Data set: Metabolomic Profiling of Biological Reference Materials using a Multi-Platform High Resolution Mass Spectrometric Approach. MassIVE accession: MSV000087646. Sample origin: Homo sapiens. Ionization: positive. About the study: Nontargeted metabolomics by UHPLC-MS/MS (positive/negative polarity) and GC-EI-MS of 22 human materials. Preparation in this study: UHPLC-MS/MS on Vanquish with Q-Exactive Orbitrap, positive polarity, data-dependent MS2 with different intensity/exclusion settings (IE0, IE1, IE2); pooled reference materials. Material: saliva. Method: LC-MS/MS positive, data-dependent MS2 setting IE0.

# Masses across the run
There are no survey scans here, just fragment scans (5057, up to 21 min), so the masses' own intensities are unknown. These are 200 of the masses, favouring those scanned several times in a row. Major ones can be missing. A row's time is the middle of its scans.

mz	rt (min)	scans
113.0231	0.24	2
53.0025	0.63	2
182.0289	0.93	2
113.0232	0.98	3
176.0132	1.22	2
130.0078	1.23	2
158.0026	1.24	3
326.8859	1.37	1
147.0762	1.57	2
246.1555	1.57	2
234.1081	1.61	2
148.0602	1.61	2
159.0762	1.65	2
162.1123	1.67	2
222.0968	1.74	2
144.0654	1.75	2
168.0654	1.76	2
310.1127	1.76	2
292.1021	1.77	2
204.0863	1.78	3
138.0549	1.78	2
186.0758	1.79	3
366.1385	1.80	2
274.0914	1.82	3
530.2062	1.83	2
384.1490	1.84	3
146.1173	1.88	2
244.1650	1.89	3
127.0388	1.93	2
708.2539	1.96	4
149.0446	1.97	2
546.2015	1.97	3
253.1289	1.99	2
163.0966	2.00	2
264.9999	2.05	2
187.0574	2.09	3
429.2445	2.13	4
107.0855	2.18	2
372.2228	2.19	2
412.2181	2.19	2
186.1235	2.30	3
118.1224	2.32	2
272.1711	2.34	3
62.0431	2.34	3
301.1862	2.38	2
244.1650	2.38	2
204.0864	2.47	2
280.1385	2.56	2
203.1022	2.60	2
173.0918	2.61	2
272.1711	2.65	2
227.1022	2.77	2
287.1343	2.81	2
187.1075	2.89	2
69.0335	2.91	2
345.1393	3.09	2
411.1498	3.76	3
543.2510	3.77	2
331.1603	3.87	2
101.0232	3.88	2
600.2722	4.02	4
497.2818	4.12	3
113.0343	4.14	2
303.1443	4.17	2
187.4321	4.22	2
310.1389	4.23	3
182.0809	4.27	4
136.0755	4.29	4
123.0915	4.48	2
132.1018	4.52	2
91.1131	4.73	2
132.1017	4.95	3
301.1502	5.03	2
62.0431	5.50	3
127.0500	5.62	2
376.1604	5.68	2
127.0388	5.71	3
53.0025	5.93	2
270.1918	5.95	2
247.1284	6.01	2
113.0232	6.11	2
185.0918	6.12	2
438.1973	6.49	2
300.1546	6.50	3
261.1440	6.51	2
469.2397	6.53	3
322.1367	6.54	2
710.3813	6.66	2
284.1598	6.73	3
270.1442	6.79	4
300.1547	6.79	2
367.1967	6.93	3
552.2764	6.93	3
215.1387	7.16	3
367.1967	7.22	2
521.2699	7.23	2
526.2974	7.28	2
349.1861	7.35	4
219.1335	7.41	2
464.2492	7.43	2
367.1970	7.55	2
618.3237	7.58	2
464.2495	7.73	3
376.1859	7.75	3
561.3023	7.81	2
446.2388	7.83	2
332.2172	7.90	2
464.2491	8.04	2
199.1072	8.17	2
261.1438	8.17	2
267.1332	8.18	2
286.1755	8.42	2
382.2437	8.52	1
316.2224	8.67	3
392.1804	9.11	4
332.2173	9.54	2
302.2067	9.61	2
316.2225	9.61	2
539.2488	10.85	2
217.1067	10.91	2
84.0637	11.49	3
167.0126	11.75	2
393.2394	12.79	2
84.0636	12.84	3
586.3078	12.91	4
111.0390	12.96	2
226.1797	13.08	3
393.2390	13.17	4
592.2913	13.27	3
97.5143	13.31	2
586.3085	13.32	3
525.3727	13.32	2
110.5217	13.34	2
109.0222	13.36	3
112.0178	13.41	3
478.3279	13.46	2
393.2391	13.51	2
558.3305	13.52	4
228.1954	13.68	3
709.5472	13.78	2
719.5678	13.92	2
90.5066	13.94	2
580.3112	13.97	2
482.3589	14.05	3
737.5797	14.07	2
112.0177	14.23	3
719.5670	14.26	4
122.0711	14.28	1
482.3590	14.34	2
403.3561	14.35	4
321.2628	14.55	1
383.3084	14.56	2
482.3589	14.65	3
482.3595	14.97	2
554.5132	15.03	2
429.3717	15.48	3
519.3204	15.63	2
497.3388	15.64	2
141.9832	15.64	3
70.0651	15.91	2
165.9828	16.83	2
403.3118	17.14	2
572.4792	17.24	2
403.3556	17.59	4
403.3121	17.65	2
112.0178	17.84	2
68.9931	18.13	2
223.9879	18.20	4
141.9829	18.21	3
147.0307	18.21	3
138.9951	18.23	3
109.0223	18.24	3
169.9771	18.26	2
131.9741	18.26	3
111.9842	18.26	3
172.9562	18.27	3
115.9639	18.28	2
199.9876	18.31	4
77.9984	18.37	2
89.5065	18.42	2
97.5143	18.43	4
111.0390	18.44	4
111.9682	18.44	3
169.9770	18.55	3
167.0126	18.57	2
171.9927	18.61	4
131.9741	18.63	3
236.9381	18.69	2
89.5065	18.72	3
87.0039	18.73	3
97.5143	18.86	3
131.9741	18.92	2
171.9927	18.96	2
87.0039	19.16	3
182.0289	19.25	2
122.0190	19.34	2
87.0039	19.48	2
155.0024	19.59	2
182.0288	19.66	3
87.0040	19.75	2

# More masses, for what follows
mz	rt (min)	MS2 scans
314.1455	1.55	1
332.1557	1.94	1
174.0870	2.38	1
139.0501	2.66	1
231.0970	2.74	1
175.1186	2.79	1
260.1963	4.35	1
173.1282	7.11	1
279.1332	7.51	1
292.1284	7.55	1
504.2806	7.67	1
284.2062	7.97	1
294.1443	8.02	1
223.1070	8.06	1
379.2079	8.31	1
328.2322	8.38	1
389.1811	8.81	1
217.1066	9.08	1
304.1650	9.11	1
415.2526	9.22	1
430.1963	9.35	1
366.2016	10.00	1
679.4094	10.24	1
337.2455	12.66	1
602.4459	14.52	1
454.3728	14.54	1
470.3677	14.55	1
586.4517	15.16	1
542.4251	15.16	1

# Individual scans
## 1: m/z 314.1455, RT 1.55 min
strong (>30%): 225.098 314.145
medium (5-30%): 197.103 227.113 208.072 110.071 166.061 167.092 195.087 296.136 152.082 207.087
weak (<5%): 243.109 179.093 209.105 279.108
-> [M+H]+ of C12H19N5O5; probably CC(NC(=O)C(Cc1cnc[nH]1)NC(=O)C(N)CO)C(=O)O or a near isomer.
Peak assignments:
110.071 C5H8N3+
152.082 C7H10N3O+
166.061 C7H8N3O2+
179.093 C8H11N4O+
195.087 C8H11N4O2+
197.103 C8H13N4O2+
207.087 C9H11N4O2+
208.072 C9H10N3O3+
225.098 C9H13N4O3+
227.113 C9H15N4O3+
243.109 C9H15N4O4+
296.136 C12H18N5O4+
314.145 C12H20N5O5+ precursor

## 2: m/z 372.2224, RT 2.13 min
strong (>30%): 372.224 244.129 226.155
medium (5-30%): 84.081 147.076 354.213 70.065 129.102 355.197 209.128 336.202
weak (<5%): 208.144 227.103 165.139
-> Tentatively Lys-Pro-Gln, NCCCCC(N)C(=O)N1CCCC1C(=O)NC(CCC(N)=O)C(=O)O or a related isomer (C16H29N5O5, [M+H]+).
Peak assignments:
70.065 C4H8N+
84.081 C5H10N+
129.102 C6H13N2O+
147.076 C5H11N2O3+
208.144 C11H18N3O+
209.128 C11H17N2O2+
226.155 C11H20N3O2+
244.129 C10H18N3O4+
336.202 C16H26N5O3+
354.213 C16H28N5O4+
355.197 C16H27N4O5+
372.224 C16H30N5O5+ precursor

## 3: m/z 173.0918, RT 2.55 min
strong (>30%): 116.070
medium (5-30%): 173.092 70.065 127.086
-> Glycyl-L-proline, NCC(=O)N1CCCC1C(=O)O or a close isomer (C7H12N2O3, [M+H]+).
Peak assignments:
70.065 C4H8N+
116.070 C5H10NO2+
127.086 C6H11N2O+
173.092 C7H13N2O3+ precursor

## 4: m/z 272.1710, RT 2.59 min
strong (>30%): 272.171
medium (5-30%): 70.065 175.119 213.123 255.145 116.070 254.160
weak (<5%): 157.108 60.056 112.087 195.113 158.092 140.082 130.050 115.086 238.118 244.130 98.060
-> Tentatively Prolylarginine, N=C(N)NCCCC(NC(=O)C1CCCN1)C(=O)O or a related isomer (C11H21N5O3, [M+H]+). Class: Carboxylic acids and derivatives.
Peak assignments:
70.065 C4H8N+
112.087 C5H10N3+
115.086 C5H11N2O+
116.070 C5H10NO2+
130.050 C5H8NO3+
140.082 C6H10N3O+
157.108 C6H13N4O+
158.092 C6H12N3O2+
175.119 C6H15N4O2+
195.113 C10H15N2O2+
213.123 C10H17N2O3+
254.160 C11H20N5O2+
255.145 C11H19N4O3+
272.171 C11H22N5O3+ precursor

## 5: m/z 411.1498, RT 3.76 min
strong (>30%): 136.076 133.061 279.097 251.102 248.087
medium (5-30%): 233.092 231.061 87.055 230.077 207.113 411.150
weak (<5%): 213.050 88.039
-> Tentatively Tyr-Asp-Asn, NC(=O)CC(NC(=O)C(CC(=O)O)NC(=O)C(N)Cc1ccc(O)cc1)C(=O)O or a related isomer (C17H22N4O8, [M+H]+). Class: Polypeptides.
Peak assignments:
87.055 C3H7N2O+
133.061 C4H9N2O3+
136.076 C8H10NO+
207.113 C11H15N2O2+
213.050 C8H9N2O5+
230.077 C8H12N3O5+
231.061 C8H11N2O6+
233.092 C12H13N2O3+
248.087 C8H14N3O6+
251.102 C12H15N2O4+
279.097 C13H15N2O5+
411.150 C17H23N4O8+ precursor

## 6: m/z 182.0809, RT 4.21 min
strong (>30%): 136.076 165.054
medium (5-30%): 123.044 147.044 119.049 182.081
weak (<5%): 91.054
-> C9H11NO3, seen as [M+H]+. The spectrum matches Tyrosine, NC(Cc1ccc(O)cc1)C(=O)O (MSI level 2).
Peak assignments:
91.054 C7H7+
119.049 C8H7O+
123.044 C7H7O2+
136.076 C8H10NO+
147.044 C9H7O2+
165.054 C9H9O3+
182.081 C9H12NO3+ precursor

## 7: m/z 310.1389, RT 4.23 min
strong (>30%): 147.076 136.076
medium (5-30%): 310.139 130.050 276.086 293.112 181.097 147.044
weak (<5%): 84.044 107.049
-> [M+H]+ of C14H19N3O5; probably tyrosylglutamine, NC(=O)CCC(NC(=O)C(N)Cc1ccc(O)cc1)C(=O)O or a near isomer. Class: Carboxylic acids and derivatives.
Peak assignments:
84.044 C4H6NO+
130.050 C5H8NO3+
136.076 C8H10NO+
147.044 C9H7O2+
147.076 C5H11N2O3+
181.097 C9H13N2O2+
293.112 C14H17N2O5+
310.139 C14H20N3O5+ precursor

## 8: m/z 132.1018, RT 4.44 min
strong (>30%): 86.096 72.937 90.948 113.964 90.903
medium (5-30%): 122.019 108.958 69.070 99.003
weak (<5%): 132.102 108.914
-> Tentatively Leucine, CC(C)CC(N)C(=O)O or a related isomer (C6H13NO2, [M+H]+). Some main peaks are unassigned, so the spectrum may be mixed.

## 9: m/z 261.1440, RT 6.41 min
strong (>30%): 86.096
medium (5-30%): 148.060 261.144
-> Putatively Leu-Glu (C11H20N2O5, [M+H]+): CC(C)CC(N)C(=O)NC(CCC(=O)O)C(=O)O The isomer Isoleucylglutamate (CCC(C)C(N)C(=O)NC(CCC(=O)O)C(=O)O) fits about as well.
Peak assignments:
86.096 C5H12N+
148.060 C5H10NO4+
261.144 C11H21N2O5+ precursor

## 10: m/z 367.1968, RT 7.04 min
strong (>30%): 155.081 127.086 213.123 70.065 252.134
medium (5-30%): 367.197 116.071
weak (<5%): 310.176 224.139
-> Tentatively NCC(=O)N1CCCC1C(=O)N1CCCC1C(=O)N1CCCC1C(=O)O or a related isomer (C17H26N4O5, [M+H]+).
Peak assignments:
70.065 C4H8N+
116.071 C5H10NO2+
127.086 C6H11N2O+
155.081 C7H11N2O2+
213.123 C10H17N2O3+
252.134 C12H18N3O3+
367.197 C17H27N4O5+ precursor

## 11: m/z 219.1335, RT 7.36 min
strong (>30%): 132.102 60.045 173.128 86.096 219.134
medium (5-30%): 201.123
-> C9H18N2O4, seen as [M+H]+. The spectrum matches Serylleucine, CC(C)CC(NC(=O)C(N)CO)C(=O)O (MSI level 2). No standard was run, so an isomer is possible.
Peak assignments:
60.045 C2H6NO+
86.096 C5H12N+
132.102 C6H14NO2+
173.128 C8H17N2O2+
201.123 C9H17N2O3+
219.134 C9H19N2O4+ precursor

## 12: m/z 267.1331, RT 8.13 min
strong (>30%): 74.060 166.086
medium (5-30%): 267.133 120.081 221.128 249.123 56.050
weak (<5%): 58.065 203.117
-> [M+H]+ of H-Thr-Phe-OH (C13H18N2O4); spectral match. c1cccc(CC(NC(=O)C(N)C(C)O)C(=O)O)c1 Regioisomers cannot be ruled out by MS2.
Peak assignments:
56.050 C3H6N+
58.065 C3H8N+
74.060 C3H8NO+
120.081 C8H10N+ phenylalanine immonium
166.086 C9H12NO2+
203.117 C12H15N2O+
221.128 C12H17N2O2+
249.123 C13H17N2O3+
267.133 C13H19N2O4+ precursor

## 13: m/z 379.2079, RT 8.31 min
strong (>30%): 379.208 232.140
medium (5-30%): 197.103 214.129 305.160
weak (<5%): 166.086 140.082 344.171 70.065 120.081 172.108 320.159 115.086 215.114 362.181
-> [M+H]+ of C17H26N6O4; probably Gly-Arg-Phe, NCC(=O)NC(CCCN=C(N)N)C(=O)NC(Cc1ccccc1)C(=O)O or a near isomer.
Peak assignments:
70.065 C4H8N+
120.081 C8H10N+
140.082 C6H10N3O+
166.086 C9H12NO2+
197.103 C8H13N4O2+
214.129 C8H16N5O2+
232.140 C8H18N5O3+
305.160 C15H21N4O3+
344.171 C17H22N5O3+
379.208 C17H27N6O4+ precursor

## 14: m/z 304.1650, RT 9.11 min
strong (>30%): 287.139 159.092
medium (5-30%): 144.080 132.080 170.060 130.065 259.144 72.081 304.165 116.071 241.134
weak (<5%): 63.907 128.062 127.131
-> [M+H]+ of C16H21N3O3; probably tryptophylvaline, CC(C)C(NC(=O)C(N)Cc1c[nH]c2ccccc12)C(=O)O or a near isomer. Class: Carboxylic acids and derivatives.
Peak assignments:
72.081 C4H10N+
116.071 C5H10NO2+
130.065 C9H8N+
132.080 C9H10N+
144.080 C10H10N+
159.092 C10H11N2+
170.060 C11H8NO+
241.134 C15H17N2O+
259.144 C15H19N2O2+
287.139 C16H19N2O3+
304.165 C16H22N3O3+ precursor

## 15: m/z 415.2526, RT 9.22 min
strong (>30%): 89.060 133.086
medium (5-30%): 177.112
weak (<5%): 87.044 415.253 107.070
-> Tentative: Nonaethylene glycol (C18H38O10, [M+H]+), O(CCOCCOCCO)CCOCCOCCOCCOCCOCCO, or a close isomer.
Peak assignments:
87.044 C4H7O2+
89.060 C4H9O2+
107.070 C4H11O3+
133.086 C6H13O3+
177.112 C8H17O4+
415.253 C18H39O10+ precursor

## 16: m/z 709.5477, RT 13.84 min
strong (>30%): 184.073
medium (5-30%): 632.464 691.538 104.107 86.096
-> A weak lead: PC 29:0, C37H74NO8P, [M+NH4]+.
Peak assignments:
86.096 C5H12N+
104.107 C5H14NO+
184.073 C5H15NO4P+
632.464 C34H67NO7P+
691.538 C37H76N2O7P+

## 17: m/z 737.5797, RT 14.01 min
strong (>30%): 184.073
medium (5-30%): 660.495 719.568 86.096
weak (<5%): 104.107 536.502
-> Lipid PC 31:0 (C39H78NO8P, [M+NH4]+); chains and positions are not fixed.
Peak assignments:
86.096 C5H12N+
104.107 C5H14NO+
184.073 C5H15NO4P+
660.495 C36H71NO7P+
719.568 C39H80N2O7P+

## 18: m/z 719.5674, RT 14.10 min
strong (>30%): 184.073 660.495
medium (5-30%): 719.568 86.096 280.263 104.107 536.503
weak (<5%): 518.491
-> A weak lead: SM 34:1;O3, C39H79N2O7P, [M+H]+.
Peak assignments:
86.096 C5H12N+
104.107 C5H14NO+
184.073 C5H15NO4P+
280.263 C18H34NO+
536.503 C34H66NO3+
660.495 C36H71NO7P+
719.568 C39H80N2O7P+ precursor

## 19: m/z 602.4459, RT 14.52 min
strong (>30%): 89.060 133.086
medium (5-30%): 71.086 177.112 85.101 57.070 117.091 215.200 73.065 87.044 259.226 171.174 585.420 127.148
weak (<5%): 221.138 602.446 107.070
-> Tentatively CCCCCCCCCOCCOCCOCCOCCOCCOCCOCCOCCOCCOCCO (C29H60O11, [M+NH4]+). Class: Organooxygen compounds.
Peak assignments:
57.070 C4H9+
71.086 C5H11+
73.065 C4H9O+
85.101 C6H13+
87.044 C4H7O2+
89.060 C4H9O2+
117.091 C6H13O2+
127.148 C9H19+
133.086 C6H13O3+
171.174 C11H23O+
177.112 C8H17O4+
215.200 C13H27O2+
259.226 C15H31O3+
585.420 C29H61O11+
602.446 C29H64NO11+ precursor
Structure candidates for C29H60O11 [M+NH4]+, most likely first:
60% CCCCCCCCCOCCOCCOCCOCCOCCOCCOCCOCCOCCOCCO
40% none of these

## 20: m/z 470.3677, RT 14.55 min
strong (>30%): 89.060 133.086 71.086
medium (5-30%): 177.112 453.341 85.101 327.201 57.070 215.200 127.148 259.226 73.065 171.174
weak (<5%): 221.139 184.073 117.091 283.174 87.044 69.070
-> Tentatively CCCCCCCCCOCCOCCOCCOCCOCCOCCOCCO (C23H48O8, [M+NH4]+).
Peak assignments:
57.070 C4H9+
71.086 C5H11+
73.065 C4H9O+
85.101 C6H13+
89.060 C4H9O2+
127.148 C9H19+
133.086 C6H13O3+
171.174 C11H23O+
177.112 C8H17O4+
215.200 C13H27O2+
221.139 C10H21O5+
327.201 C14H31O8+
453.341 C23H49O8+
Structure candidates for C23H48O8 [M+NH4]+, most likely first:
61% CCCCCCCCCOCCOCCOCCOCCOCCOCCOCCO
39% none of these

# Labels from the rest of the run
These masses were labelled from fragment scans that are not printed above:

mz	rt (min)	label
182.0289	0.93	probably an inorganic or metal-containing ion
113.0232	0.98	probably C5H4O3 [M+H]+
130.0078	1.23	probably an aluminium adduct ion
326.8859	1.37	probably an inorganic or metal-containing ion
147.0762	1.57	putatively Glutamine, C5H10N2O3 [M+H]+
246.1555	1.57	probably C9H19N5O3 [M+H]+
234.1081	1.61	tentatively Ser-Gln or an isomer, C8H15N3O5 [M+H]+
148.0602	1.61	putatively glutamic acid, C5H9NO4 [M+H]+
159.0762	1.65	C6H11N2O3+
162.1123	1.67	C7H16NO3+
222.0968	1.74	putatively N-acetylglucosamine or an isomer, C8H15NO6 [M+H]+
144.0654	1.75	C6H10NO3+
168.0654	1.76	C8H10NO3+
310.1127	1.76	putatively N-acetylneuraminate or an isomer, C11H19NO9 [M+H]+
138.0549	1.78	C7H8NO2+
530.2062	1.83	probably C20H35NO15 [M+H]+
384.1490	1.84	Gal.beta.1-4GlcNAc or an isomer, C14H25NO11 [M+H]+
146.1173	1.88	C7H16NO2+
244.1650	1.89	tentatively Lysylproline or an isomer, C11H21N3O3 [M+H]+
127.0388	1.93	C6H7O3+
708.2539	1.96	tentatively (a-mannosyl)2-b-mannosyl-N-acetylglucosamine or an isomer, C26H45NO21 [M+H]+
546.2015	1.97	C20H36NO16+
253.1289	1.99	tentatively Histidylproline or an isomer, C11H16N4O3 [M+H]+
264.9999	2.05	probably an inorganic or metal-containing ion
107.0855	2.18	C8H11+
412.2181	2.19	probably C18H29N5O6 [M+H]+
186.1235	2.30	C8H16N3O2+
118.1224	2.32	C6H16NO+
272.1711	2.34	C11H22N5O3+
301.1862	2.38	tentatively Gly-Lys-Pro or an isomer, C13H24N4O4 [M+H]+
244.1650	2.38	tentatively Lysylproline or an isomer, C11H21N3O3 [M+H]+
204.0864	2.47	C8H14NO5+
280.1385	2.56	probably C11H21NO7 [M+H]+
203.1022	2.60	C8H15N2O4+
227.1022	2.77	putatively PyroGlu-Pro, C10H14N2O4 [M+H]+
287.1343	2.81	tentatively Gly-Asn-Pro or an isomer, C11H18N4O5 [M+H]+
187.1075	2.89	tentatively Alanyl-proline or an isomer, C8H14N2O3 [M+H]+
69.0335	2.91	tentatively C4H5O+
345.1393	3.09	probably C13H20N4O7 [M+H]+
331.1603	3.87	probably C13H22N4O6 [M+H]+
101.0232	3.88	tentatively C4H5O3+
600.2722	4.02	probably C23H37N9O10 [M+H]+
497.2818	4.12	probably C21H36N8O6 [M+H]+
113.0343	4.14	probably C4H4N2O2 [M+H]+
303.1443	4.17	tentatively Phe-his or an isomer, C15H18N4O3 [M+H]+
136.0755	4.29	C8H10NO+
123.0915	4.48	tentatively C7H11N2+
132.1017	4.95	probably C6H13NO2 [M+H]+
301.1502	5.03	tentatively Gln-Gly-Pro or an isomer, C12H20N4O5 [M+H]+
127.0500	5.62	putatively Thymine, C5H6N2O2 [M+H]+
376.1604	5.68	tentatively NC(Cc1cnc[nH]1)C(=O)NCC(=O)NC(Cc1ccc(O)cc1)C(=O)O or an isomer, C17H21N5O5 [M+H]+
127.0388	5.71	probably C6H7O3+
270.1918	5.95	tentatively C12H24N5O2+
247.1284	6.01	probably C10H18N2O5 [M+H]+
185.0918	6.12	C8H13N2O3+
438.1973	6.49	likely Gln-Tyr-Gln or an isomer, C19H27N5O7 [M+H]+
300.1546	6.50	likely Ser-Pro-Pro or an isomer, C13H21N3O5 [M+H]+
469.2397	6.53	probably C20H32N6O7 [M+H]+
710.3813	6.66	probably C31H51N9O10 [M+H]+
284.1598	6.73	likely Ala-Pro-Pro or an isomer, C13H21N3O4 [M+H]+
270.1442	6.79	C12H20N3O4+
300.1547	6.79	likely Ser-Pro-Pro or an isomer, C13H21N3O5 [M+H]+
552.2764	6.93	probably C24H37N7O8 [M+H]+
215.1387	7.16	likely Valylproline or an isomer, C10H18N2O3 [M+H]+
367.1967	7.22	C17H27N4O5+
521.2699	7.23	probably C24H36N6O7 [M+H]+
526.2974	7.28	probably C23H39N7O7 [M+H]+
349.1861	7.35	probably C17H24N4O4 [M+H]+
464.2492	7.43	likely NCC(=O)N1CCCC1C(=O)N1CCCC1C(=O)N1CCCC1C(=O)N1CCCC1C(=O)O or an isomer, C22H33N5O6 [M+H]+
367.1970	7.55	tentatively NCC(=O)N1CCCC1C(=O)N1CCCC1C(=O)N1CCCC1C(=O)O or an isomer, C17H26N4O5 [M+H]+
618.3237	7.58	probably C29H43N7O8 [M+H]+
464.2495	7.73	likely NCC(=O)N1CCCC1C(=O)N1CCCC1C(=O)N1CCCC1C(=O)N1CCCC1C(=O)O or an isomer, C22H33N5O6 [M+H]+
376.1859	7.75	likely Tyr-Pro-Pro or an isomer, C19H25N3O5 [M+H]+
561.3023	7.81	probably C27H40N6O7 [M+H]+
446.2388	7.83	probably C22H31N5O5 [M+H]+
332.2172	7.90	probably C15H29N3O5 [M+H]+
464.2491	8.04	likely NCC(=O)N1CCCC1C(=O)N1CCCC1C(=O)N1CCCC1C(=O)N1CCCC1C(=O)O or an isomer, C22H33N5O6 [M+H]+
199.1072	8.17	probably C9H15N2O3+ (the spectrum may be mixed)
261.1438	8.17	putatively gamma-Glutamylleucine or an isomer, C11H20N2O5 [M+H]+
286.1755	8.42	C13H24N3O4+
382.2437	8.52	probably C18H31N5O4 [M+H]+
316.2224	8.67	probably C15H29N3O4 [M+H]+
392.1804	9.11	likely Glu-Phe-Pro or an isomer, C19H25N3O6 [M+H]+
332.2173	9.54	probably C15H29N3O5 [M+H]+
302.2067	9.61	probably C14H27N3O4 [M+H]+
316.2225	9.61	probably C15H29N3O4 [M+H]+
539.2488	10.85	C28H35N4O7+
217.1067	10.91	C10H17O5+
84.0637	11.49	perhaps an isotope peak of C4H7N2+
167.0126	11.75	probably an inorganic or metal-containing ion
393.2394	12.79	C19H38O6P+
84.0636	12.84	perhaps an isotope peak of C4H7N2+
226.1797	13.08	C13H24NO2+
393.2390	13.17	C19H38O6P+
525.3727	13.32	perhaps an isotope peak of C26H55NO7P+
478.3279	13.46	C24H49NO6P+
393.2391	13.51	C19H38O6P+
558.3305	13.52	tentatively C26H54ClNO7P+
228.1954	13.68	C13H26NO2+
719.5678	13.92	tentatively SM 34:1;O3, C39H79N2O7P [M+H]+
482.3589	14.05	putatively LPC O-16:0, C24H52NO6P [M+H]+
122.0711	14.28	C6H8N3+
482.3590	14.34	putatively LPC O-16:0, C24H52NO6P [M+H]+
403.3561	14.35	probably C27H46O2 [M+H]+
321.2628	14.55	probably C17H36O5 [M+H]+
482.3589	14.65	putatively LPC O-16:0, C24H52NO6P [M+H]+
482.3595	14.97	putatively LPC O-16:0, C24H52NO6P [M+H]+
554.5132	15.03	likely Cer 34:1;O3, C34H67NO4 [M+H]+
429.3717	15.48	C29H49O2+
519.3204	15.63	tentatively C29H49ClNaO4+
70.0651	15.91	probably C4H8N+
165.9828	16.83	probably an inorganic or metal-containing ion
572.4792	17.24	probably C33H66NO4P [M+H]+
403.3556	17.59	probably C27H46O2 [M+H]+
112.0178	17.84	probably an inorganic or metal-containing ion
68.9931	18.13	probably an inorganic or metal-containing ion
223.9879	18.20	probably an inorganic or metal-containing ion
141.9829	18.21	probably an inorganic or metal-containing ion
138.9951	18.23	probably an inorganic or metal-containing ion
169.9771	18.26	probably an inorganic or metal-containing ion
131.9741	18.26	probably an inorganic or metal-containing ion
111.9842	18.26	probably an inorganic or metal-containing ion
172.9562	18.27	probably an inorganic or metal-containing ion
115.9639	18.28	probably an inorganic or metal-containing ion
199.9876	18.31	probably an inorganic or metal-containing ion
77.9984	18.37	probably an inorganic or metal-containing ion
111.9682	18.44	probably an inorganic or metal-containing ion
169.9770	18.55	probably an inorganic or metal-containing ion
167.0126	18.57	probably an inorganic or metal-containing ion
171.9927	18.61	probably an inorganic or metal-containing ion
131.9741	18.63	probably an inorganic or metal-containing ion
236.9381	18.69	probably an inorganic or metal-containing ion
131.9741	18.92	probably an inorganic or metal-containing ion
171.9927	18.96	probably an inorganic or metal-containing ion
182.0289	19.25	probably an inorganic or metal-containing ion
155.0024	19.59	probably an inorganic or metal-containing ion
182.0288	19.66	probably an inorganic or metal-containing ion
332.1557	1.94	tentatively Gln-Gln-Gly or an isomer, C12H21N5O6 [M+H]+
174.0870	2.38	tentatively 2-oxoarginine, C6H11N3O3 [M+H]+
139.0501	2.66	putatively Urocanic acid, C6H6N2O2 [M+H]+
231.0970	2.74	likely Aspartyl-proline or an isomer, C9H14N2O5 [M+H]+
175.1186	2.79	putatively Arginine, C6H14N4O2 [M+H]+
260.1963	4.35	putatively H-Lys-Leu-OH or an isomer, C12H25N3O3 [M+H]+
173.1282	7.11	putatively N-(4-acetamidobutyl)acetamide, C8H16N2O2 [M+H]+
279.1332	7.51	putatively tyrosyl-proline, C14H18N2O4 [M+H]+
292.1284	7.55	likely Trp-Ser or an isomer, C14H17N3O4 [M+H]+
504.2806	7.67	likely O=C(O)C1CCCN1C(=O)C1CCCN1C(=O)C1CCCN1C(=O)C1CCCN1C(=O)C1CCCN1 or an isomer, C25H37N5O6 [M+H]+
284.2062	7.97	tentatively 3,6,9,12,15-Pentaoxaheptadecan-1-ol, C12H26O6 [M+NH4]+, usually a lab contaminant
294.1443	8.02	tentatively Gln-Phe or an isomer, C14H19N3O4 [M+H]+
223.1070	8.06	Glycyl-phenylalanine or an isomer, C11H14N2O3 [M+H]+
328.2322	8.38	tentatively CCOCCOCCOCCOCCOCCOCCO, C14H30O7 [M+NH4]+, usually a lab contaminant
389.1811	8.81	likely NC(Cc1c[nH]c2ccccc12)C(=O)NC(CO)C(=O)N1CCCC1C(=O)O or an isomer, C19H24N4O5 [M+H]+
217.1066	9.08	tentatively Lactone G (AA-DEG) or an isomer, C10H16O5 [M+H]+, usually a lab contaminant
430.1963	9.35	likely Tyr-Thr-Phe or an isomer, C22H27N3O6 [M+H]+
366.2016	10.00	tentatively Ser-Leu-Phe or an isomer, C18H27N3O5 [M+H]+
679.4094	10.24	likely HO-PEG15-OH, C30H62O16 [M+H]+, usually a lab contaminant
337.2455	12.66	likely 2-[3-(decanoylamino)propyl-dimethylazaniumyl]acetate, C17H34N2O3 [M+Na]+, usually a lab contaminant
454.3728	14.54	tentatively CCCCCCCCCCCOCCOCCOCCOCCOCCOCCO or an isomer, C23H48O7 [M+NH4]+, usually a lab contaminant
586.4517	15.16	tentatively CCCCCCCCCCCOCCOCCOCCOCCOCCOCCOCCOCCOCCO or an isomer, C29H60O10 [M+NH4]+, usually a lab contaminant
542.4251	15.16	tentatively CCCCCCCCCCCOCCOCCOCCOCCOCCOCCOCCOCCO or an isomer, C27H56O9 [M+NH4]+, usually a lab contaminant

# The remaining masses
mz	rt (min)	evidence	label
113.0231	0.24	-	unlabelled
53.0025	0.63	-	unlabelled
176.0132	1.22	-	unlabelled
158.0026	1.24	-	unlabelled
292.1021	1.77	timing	probably [M+H-H2O]+ of the molecule that gives 310.1127 (putatively N-acetylneuraminate or an isomer)
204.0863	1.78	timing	probably [M+H-H2O]+ of the molecule that gives 222.0968 (putatively N-acetylglucosamine or an isomer)
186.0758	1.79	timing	probably [M+H-2H2O]+ of the molecule that gives 222.0968 (putatively N-acetylglucosamine or an isomer)
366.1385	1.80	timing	probably [M+H-H2O]+ of the molecule that gives 384.1490 (Gal.beta.1-4GlcNAc or an isomer)
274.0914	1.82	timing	probably [M+H-2H2O]+ of the molecule that gives 310.1127 (putatively N-acetylneuraminate or an isomer)
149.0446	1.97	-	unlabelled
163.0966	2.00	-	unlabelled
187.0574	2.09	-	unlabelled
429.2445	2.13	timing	probably [M+NH4]+ of the molecule that gives 412.2181 (C18H29N5O6)
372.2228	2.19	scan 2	tentatively Lys-Pro-Gln or an isomer, C16H29N5O5 [M+H]+
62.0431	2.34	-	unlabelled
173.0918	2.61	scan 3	Glycyl-L-proline or an isomer, C7H12N2O3 [M+H]+
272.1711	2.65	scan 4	tentatively Prolylarginine or an isomer, C11H21N5O3 [M+H]+
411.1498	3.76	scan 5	tentatively Tyr-Asp-Asn or an isomer, C17H22N4O8 [M+H]+
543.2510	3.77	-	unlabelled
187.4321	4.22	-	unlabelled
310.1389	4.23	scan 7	likely tyrosylglutamine or an isomer, C14H19N3O5 [M+H]+
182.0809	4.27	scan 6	putatively Tyrosine, C9H11NO3 [M+H]+
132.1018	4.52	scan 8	tentatively Leucine or an isomer, C6H13NO2 [M+H]+ (the spectrum may be mixed)
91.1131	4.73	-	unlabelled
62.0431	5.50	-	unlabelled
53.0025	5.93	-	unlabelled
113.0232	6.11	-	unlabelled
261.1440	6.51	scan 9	putatively Leu-Glu or an isomer, C11H20N2O5 [M+H]+
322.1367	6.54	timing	probably [M+Na]+ of the molecule that gives 300.1546 (likely Ser-Pro-Pro or an isomer)
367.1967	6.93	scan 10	tentatively NCC(=O)N1CCCC1C(=O)N1CCCC1C(=O)N1CCCC1C(=O)O or an isomer, C17H26N4O5 [M+H]+
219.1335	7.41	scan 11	putatively Serylleucine or an isomer, C9H18N2O4 [M+H]+
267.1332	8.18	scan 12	putatively H-Thr-Phe-OH, C13H18N2O4 [M+H]+
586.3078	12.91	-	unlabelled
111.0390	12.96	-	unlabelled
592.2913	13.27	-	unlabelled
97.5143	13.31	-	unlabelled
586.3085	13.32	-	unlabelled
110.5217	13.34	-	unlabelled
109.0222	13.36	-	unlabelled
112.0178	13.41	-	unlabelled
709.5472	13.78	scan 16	tentatively PC 29:0, C37H74NO8P [M+NH4]+
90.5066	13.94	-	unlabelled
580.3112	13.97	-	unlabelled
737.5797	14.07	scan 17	PC 31:0, C39H78NO8P [M+NH4]+
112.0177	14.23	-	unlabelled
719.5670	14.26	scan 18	tentatively SM 34:1;O3, C39H79N2O7P [M+H]+
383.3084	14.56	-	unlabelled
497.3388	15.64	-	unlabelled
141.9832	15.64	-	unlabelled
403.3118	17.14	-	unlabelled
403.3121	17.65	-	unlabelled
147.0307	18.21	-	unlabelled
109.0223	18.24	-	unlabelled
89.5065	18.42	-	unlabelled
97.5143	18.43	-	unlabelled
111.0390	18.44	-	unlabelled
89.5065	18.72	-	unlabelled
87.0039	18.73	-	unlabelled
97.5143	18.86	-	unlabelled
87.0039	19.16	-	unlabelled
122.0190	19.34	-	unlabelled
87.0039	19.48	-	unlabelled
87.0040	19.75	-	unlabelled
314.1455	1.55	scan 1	likely CC(NC(=O)C(Cc1cnc[nH]1)NC(=O)C(N)CO)C(=O)O or an isomer, C12H19N5O5 [M+H]+
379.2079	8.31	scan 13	likely Gly-Arg-Phe or an isomer, C17H26N6O4 [M+H]+
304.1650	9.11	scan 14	likely tryptophylvaline or an isomer, C16H21N3O3 [M+H]+
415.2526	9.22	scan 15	tentatively Nonaethylene glycol or an isomer, C18H38O10 [M+H]+, usually a lab contaminant
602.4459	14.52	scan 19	tentatively CCCCCCCCCOCCOCCOCCOCCOCCOCCOCCOCCOCCOCCO, C29H60O11 [M+NH4]+, usually a lab contaminant
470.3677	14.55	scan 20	tentatively CCCCCCCCCOCCOCCOCCOCCOCCOCCOCCO, C23H48O8 [M+NH4]+, usually a lab contaminant

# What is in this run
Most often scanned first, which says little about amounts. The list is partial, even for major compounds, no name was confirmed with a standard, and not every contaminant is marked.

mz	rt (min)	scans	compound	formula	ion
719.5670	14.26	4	tentatively SM 34:1;O3	C39H79N2O7P	[M+H]+
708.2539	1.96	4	tentatively (a-mannosyl)2-b-mannosyl-N-acetylglucosamine or an isomer	C26H45NO21	[M+H]+
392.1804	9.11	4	likely Glu-Phe-Pro or an isomer	C19H25N3O6	[M+H]+
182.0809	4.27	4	putatively Tyrosine	C9H11NO3	[M+H]+
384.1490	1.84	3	Gal.beta.1-4GlcNAc or an isomer	C14H25NO11	[M+H]+
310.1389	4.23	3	likely tyrosylglutamine or an isomer	C14H19N3O5	[M+H]+
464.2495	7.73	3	likely NCC(=O)N1CCCC1C(=O)N1CCCC1C(=O)N1CCCC1C(=O)N1CCCC1C(=O)O or an isomer	C22H33N5O6	[M+H]+
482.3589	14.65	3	putatively LPC O-16:0	C24H52NO6P	[M+H]+
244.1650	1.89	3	tentatively Lysylproline or an isomer	C11H21N3O3	[M+H]+
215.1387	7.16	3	likely Valylproline or an isomer	C10H18N2O3	[M+H]+
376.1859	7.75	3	likely Tyr-Pro-Pro or an isomer	C19H25N3O5	[M+H]+
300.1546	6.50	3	likely Ser-Pro-Pro or an isomer	C13H21N3O5	[M+H]+
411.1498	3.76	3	tentatively Tyr-Asp-Asn or an isomer	C17H22N4O8	[M+H]+
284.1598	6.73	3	likely Ala-Pro-Pro or an isomer	C13H21N3O4	[M+H]+
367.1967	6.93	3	tentatively NCC(=O)N1CCCC1C(=O)N1CCCC1C(=O)N1CCCC1C(=O)O or an isomer	C17H26N4O5	[M+H]+
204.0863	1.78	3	putatively N-acetylglucosamine or an isomer	C8H15NO6	probably [M+H-H2O]+
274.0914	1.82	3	putatively N-acetylneuraminate or an isomer	C11H19NO9	probably [M+H-2H2O]+
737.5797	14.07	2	PC 31:0	C39H78NO8P	[M+NH4]+
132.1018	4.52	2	tentatively Leucine or an isomer (the spectrum may be mixed)	C6H13NO2	[M+H]+
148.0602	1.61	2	putatively glutamic acid	C5H9NO4	[M+H]+
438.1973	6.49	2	likely Gln-Tyr-Gln or an isomer	C19H27N5O7	[M+H]+
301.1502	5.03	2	tentatively Gln-Gly-Pro or an isomer	C12H20N4O5	[M+H]+
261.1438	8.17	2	putatively gamma-Glutamylleucine or an isomer	C11H20N2O5	[M+H]+
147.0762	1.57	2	putatively Glutamine	C5H10N2O3	[M+H]+
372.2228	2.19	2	tentatively Lys-Pro-Gln or an isomer	C16H29N5O5	[M+H]+
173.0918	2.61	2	Glycyl-L-proline or an isomer	C7H12N2O3	[M+H]+
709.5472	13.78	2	tentatively PC 29:0	C37H74NO8P	[M+NH4]+
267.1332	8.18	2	putatively H-Thr-Phe-OH	C13H18N2O4	[M+H]+
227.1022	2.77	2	putatively PyroGlu-Pro	C10H14N2O4	[M+H]+
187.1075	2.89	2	tentatively Alanyl-proline or an isomer	C8H14N2O3	[M+H]+
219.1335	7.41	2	putatively Serylleucine or an isomer	C9H18N2O4	[M+H]+
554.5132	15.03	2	likely Cer 34:1;O3	C34H67NO4	[M+H]+
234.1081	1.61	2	tentatively Ser-Gln or an isomer	C8H15N3O5	[M+H]+
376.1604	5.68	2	tentatively NC(Cc1cnc[nH]1)C(=O)NCC(=O)NC(Cc1ccc(O)cc1)C(=O)O or an isomer	C17H21N5O5	[M+H]+
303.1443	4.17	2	tentatively Phe-his or an isomer	C15H18N4O3	[M+H]+
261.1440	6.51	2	putatively Leu-Glu or an isomer	C11H20N2O5	[M+H]+
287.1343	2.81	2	tentatively Gly-Asn-Pro or an isomer	C11H18N4O5	[M+H]+
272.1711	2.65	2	tentatively Prolylarginine or an isomer	C11H21N5O3	[M+H]+
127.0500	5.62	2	putatively Thymine	C5H6N2O2	[M+H]+
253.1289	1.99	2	tentatively Histidylproline or an isomer	C11H16N4O3	[M+H]+
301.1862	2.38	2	tentatively Gly-Lys-Pro or an isomer	C13H24N4O4	[M+H]+
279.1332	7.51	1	putatively tyrosyl-proline	C14H18N2O4	[M+H]+
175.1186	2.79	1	putatively Arginine	C6H14N4O2	[M+H]+
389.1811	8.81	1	likely NC(Cc1c[nH]c2ccccc12)C(=O)NC(CO)C(=O)N1CCCC1C(=O)O or an isomer	C19H24N4O5	[M+H]+
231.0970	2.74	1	likely Aspartyl-proline or an isomer	C9H14N2O5	[M+H]+
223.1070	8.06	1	Glycyl-phenylalanine or an isomer	C11H14N2O3	[M+H]+
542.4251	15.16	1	tentatively CCCCCCCCCCCOCCOCCOCCOCCOCCOCCOCCOCCO or an isomer, usually a lab contaminant	C27H56O9	[M+NH4]+
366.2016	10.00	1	tentatively Ser-Leu-Phe or an isomer	C18H27N3O5	[M+H]+
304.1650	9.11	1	likely tryptophylvaline or an isomer	C16H21N3O3	[M+H]+
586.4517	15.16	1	tentatively CCCCCCCCCCCOCCOCCOCCOCCOCCOCCOCCOCCOCCO or an isomer, usually a lab contaminant	C29H60O10	[M+NH4]+
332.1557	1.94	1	tentatively Gln-Gln-Gly or an isomer	C12H21N5O6	[M+H]+
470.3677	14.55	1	tentatively CCCCCCCCCOCCOCCOCCOCCOCCOCCOCCO, usually a lab contaminant	C23H48O8	[M+NH4]+
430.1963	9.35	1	likely Tyr-Thr-Phe or an isomer	C22H27N3O6	[M+H]+
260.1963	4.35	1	putatively H-Lys-Leu-OH or an isomer	C12H25N3O3	[M+H]+
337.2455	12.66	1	likely 2-[3-(decanoylamino)propyl-dimethylazaniumyl]acetate, usually a lab contaminant	C17H34N2O3	[M+Na]+
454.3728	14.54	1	tentatively CCCCCCCCCCCOCCOCCOCCOCCOCCOCCO or an isomer, usually a lab contaminant	C23H48O7	[M+NH4]+
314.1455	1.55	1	likely CC(NC(=O)C(Cc1cnc[nH]1)NC(=O)C(N)CO)C(=O)O or an isomer	C12H19N5O5	[M+H]+
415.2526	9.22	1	tentatively Nonaethylene glycol or an isomer, usually a lab contaminant	C18H38O10	[M+H]+
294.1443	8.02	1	tentatively Gln-Phe or an isomer	C14H19N3O4	[M+H]+
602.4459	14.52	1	tentatively CCCCCCCCCOCCOCCOCCOCCOCCOCCOCCOCCOCCOCCO, usually a lab contaminant	C29H60O11	[M+NH4]+
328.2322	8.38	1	tentatively CCOCCOCCOCCOCCOCCOCCO, usually a lab contaminant	C14H30O7	[M+NH4]+
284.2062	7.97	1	tentatively 3,6,9,12,15-Pentaoxaheptadecan-1-ol, usually a lab contaminant	C12H26O6	[M+NH4]+
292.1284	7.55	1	likely Trp-Ser or an isomer	C14H17N3O4	[M+H]+
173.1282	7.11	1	putatively N-(4-acetamidobutyl)acetamide	C8H16N2O2	[M+H]+
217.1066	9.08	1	tentatively Lactone G (AA-DEG) or an isomer, usually a lab contaminant	C10H16O5	[M+H]+
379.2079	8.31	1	likely Gly-Arg-Phe or an isomer	C17H26N6O4	[M+H]+
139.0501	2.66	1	putatively Urocanic acid	C6H6N2O2	[M+H]+
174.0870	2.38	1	tentatively 2-oxoarginine	C6H11N3O3	[M+H]+
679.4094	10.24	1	likely HO-PEG15-OH, usually a lab contaminant	C30H62O16	[M+H]+
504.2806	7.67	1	likely O=C(O)C1CCCN1C(=O)C1CCCN1C(=O)C1CCCN1C(=O)C1CCCN1C(=O)C1CCCN1 or an isomer	C25H37N5O6	[M+H]+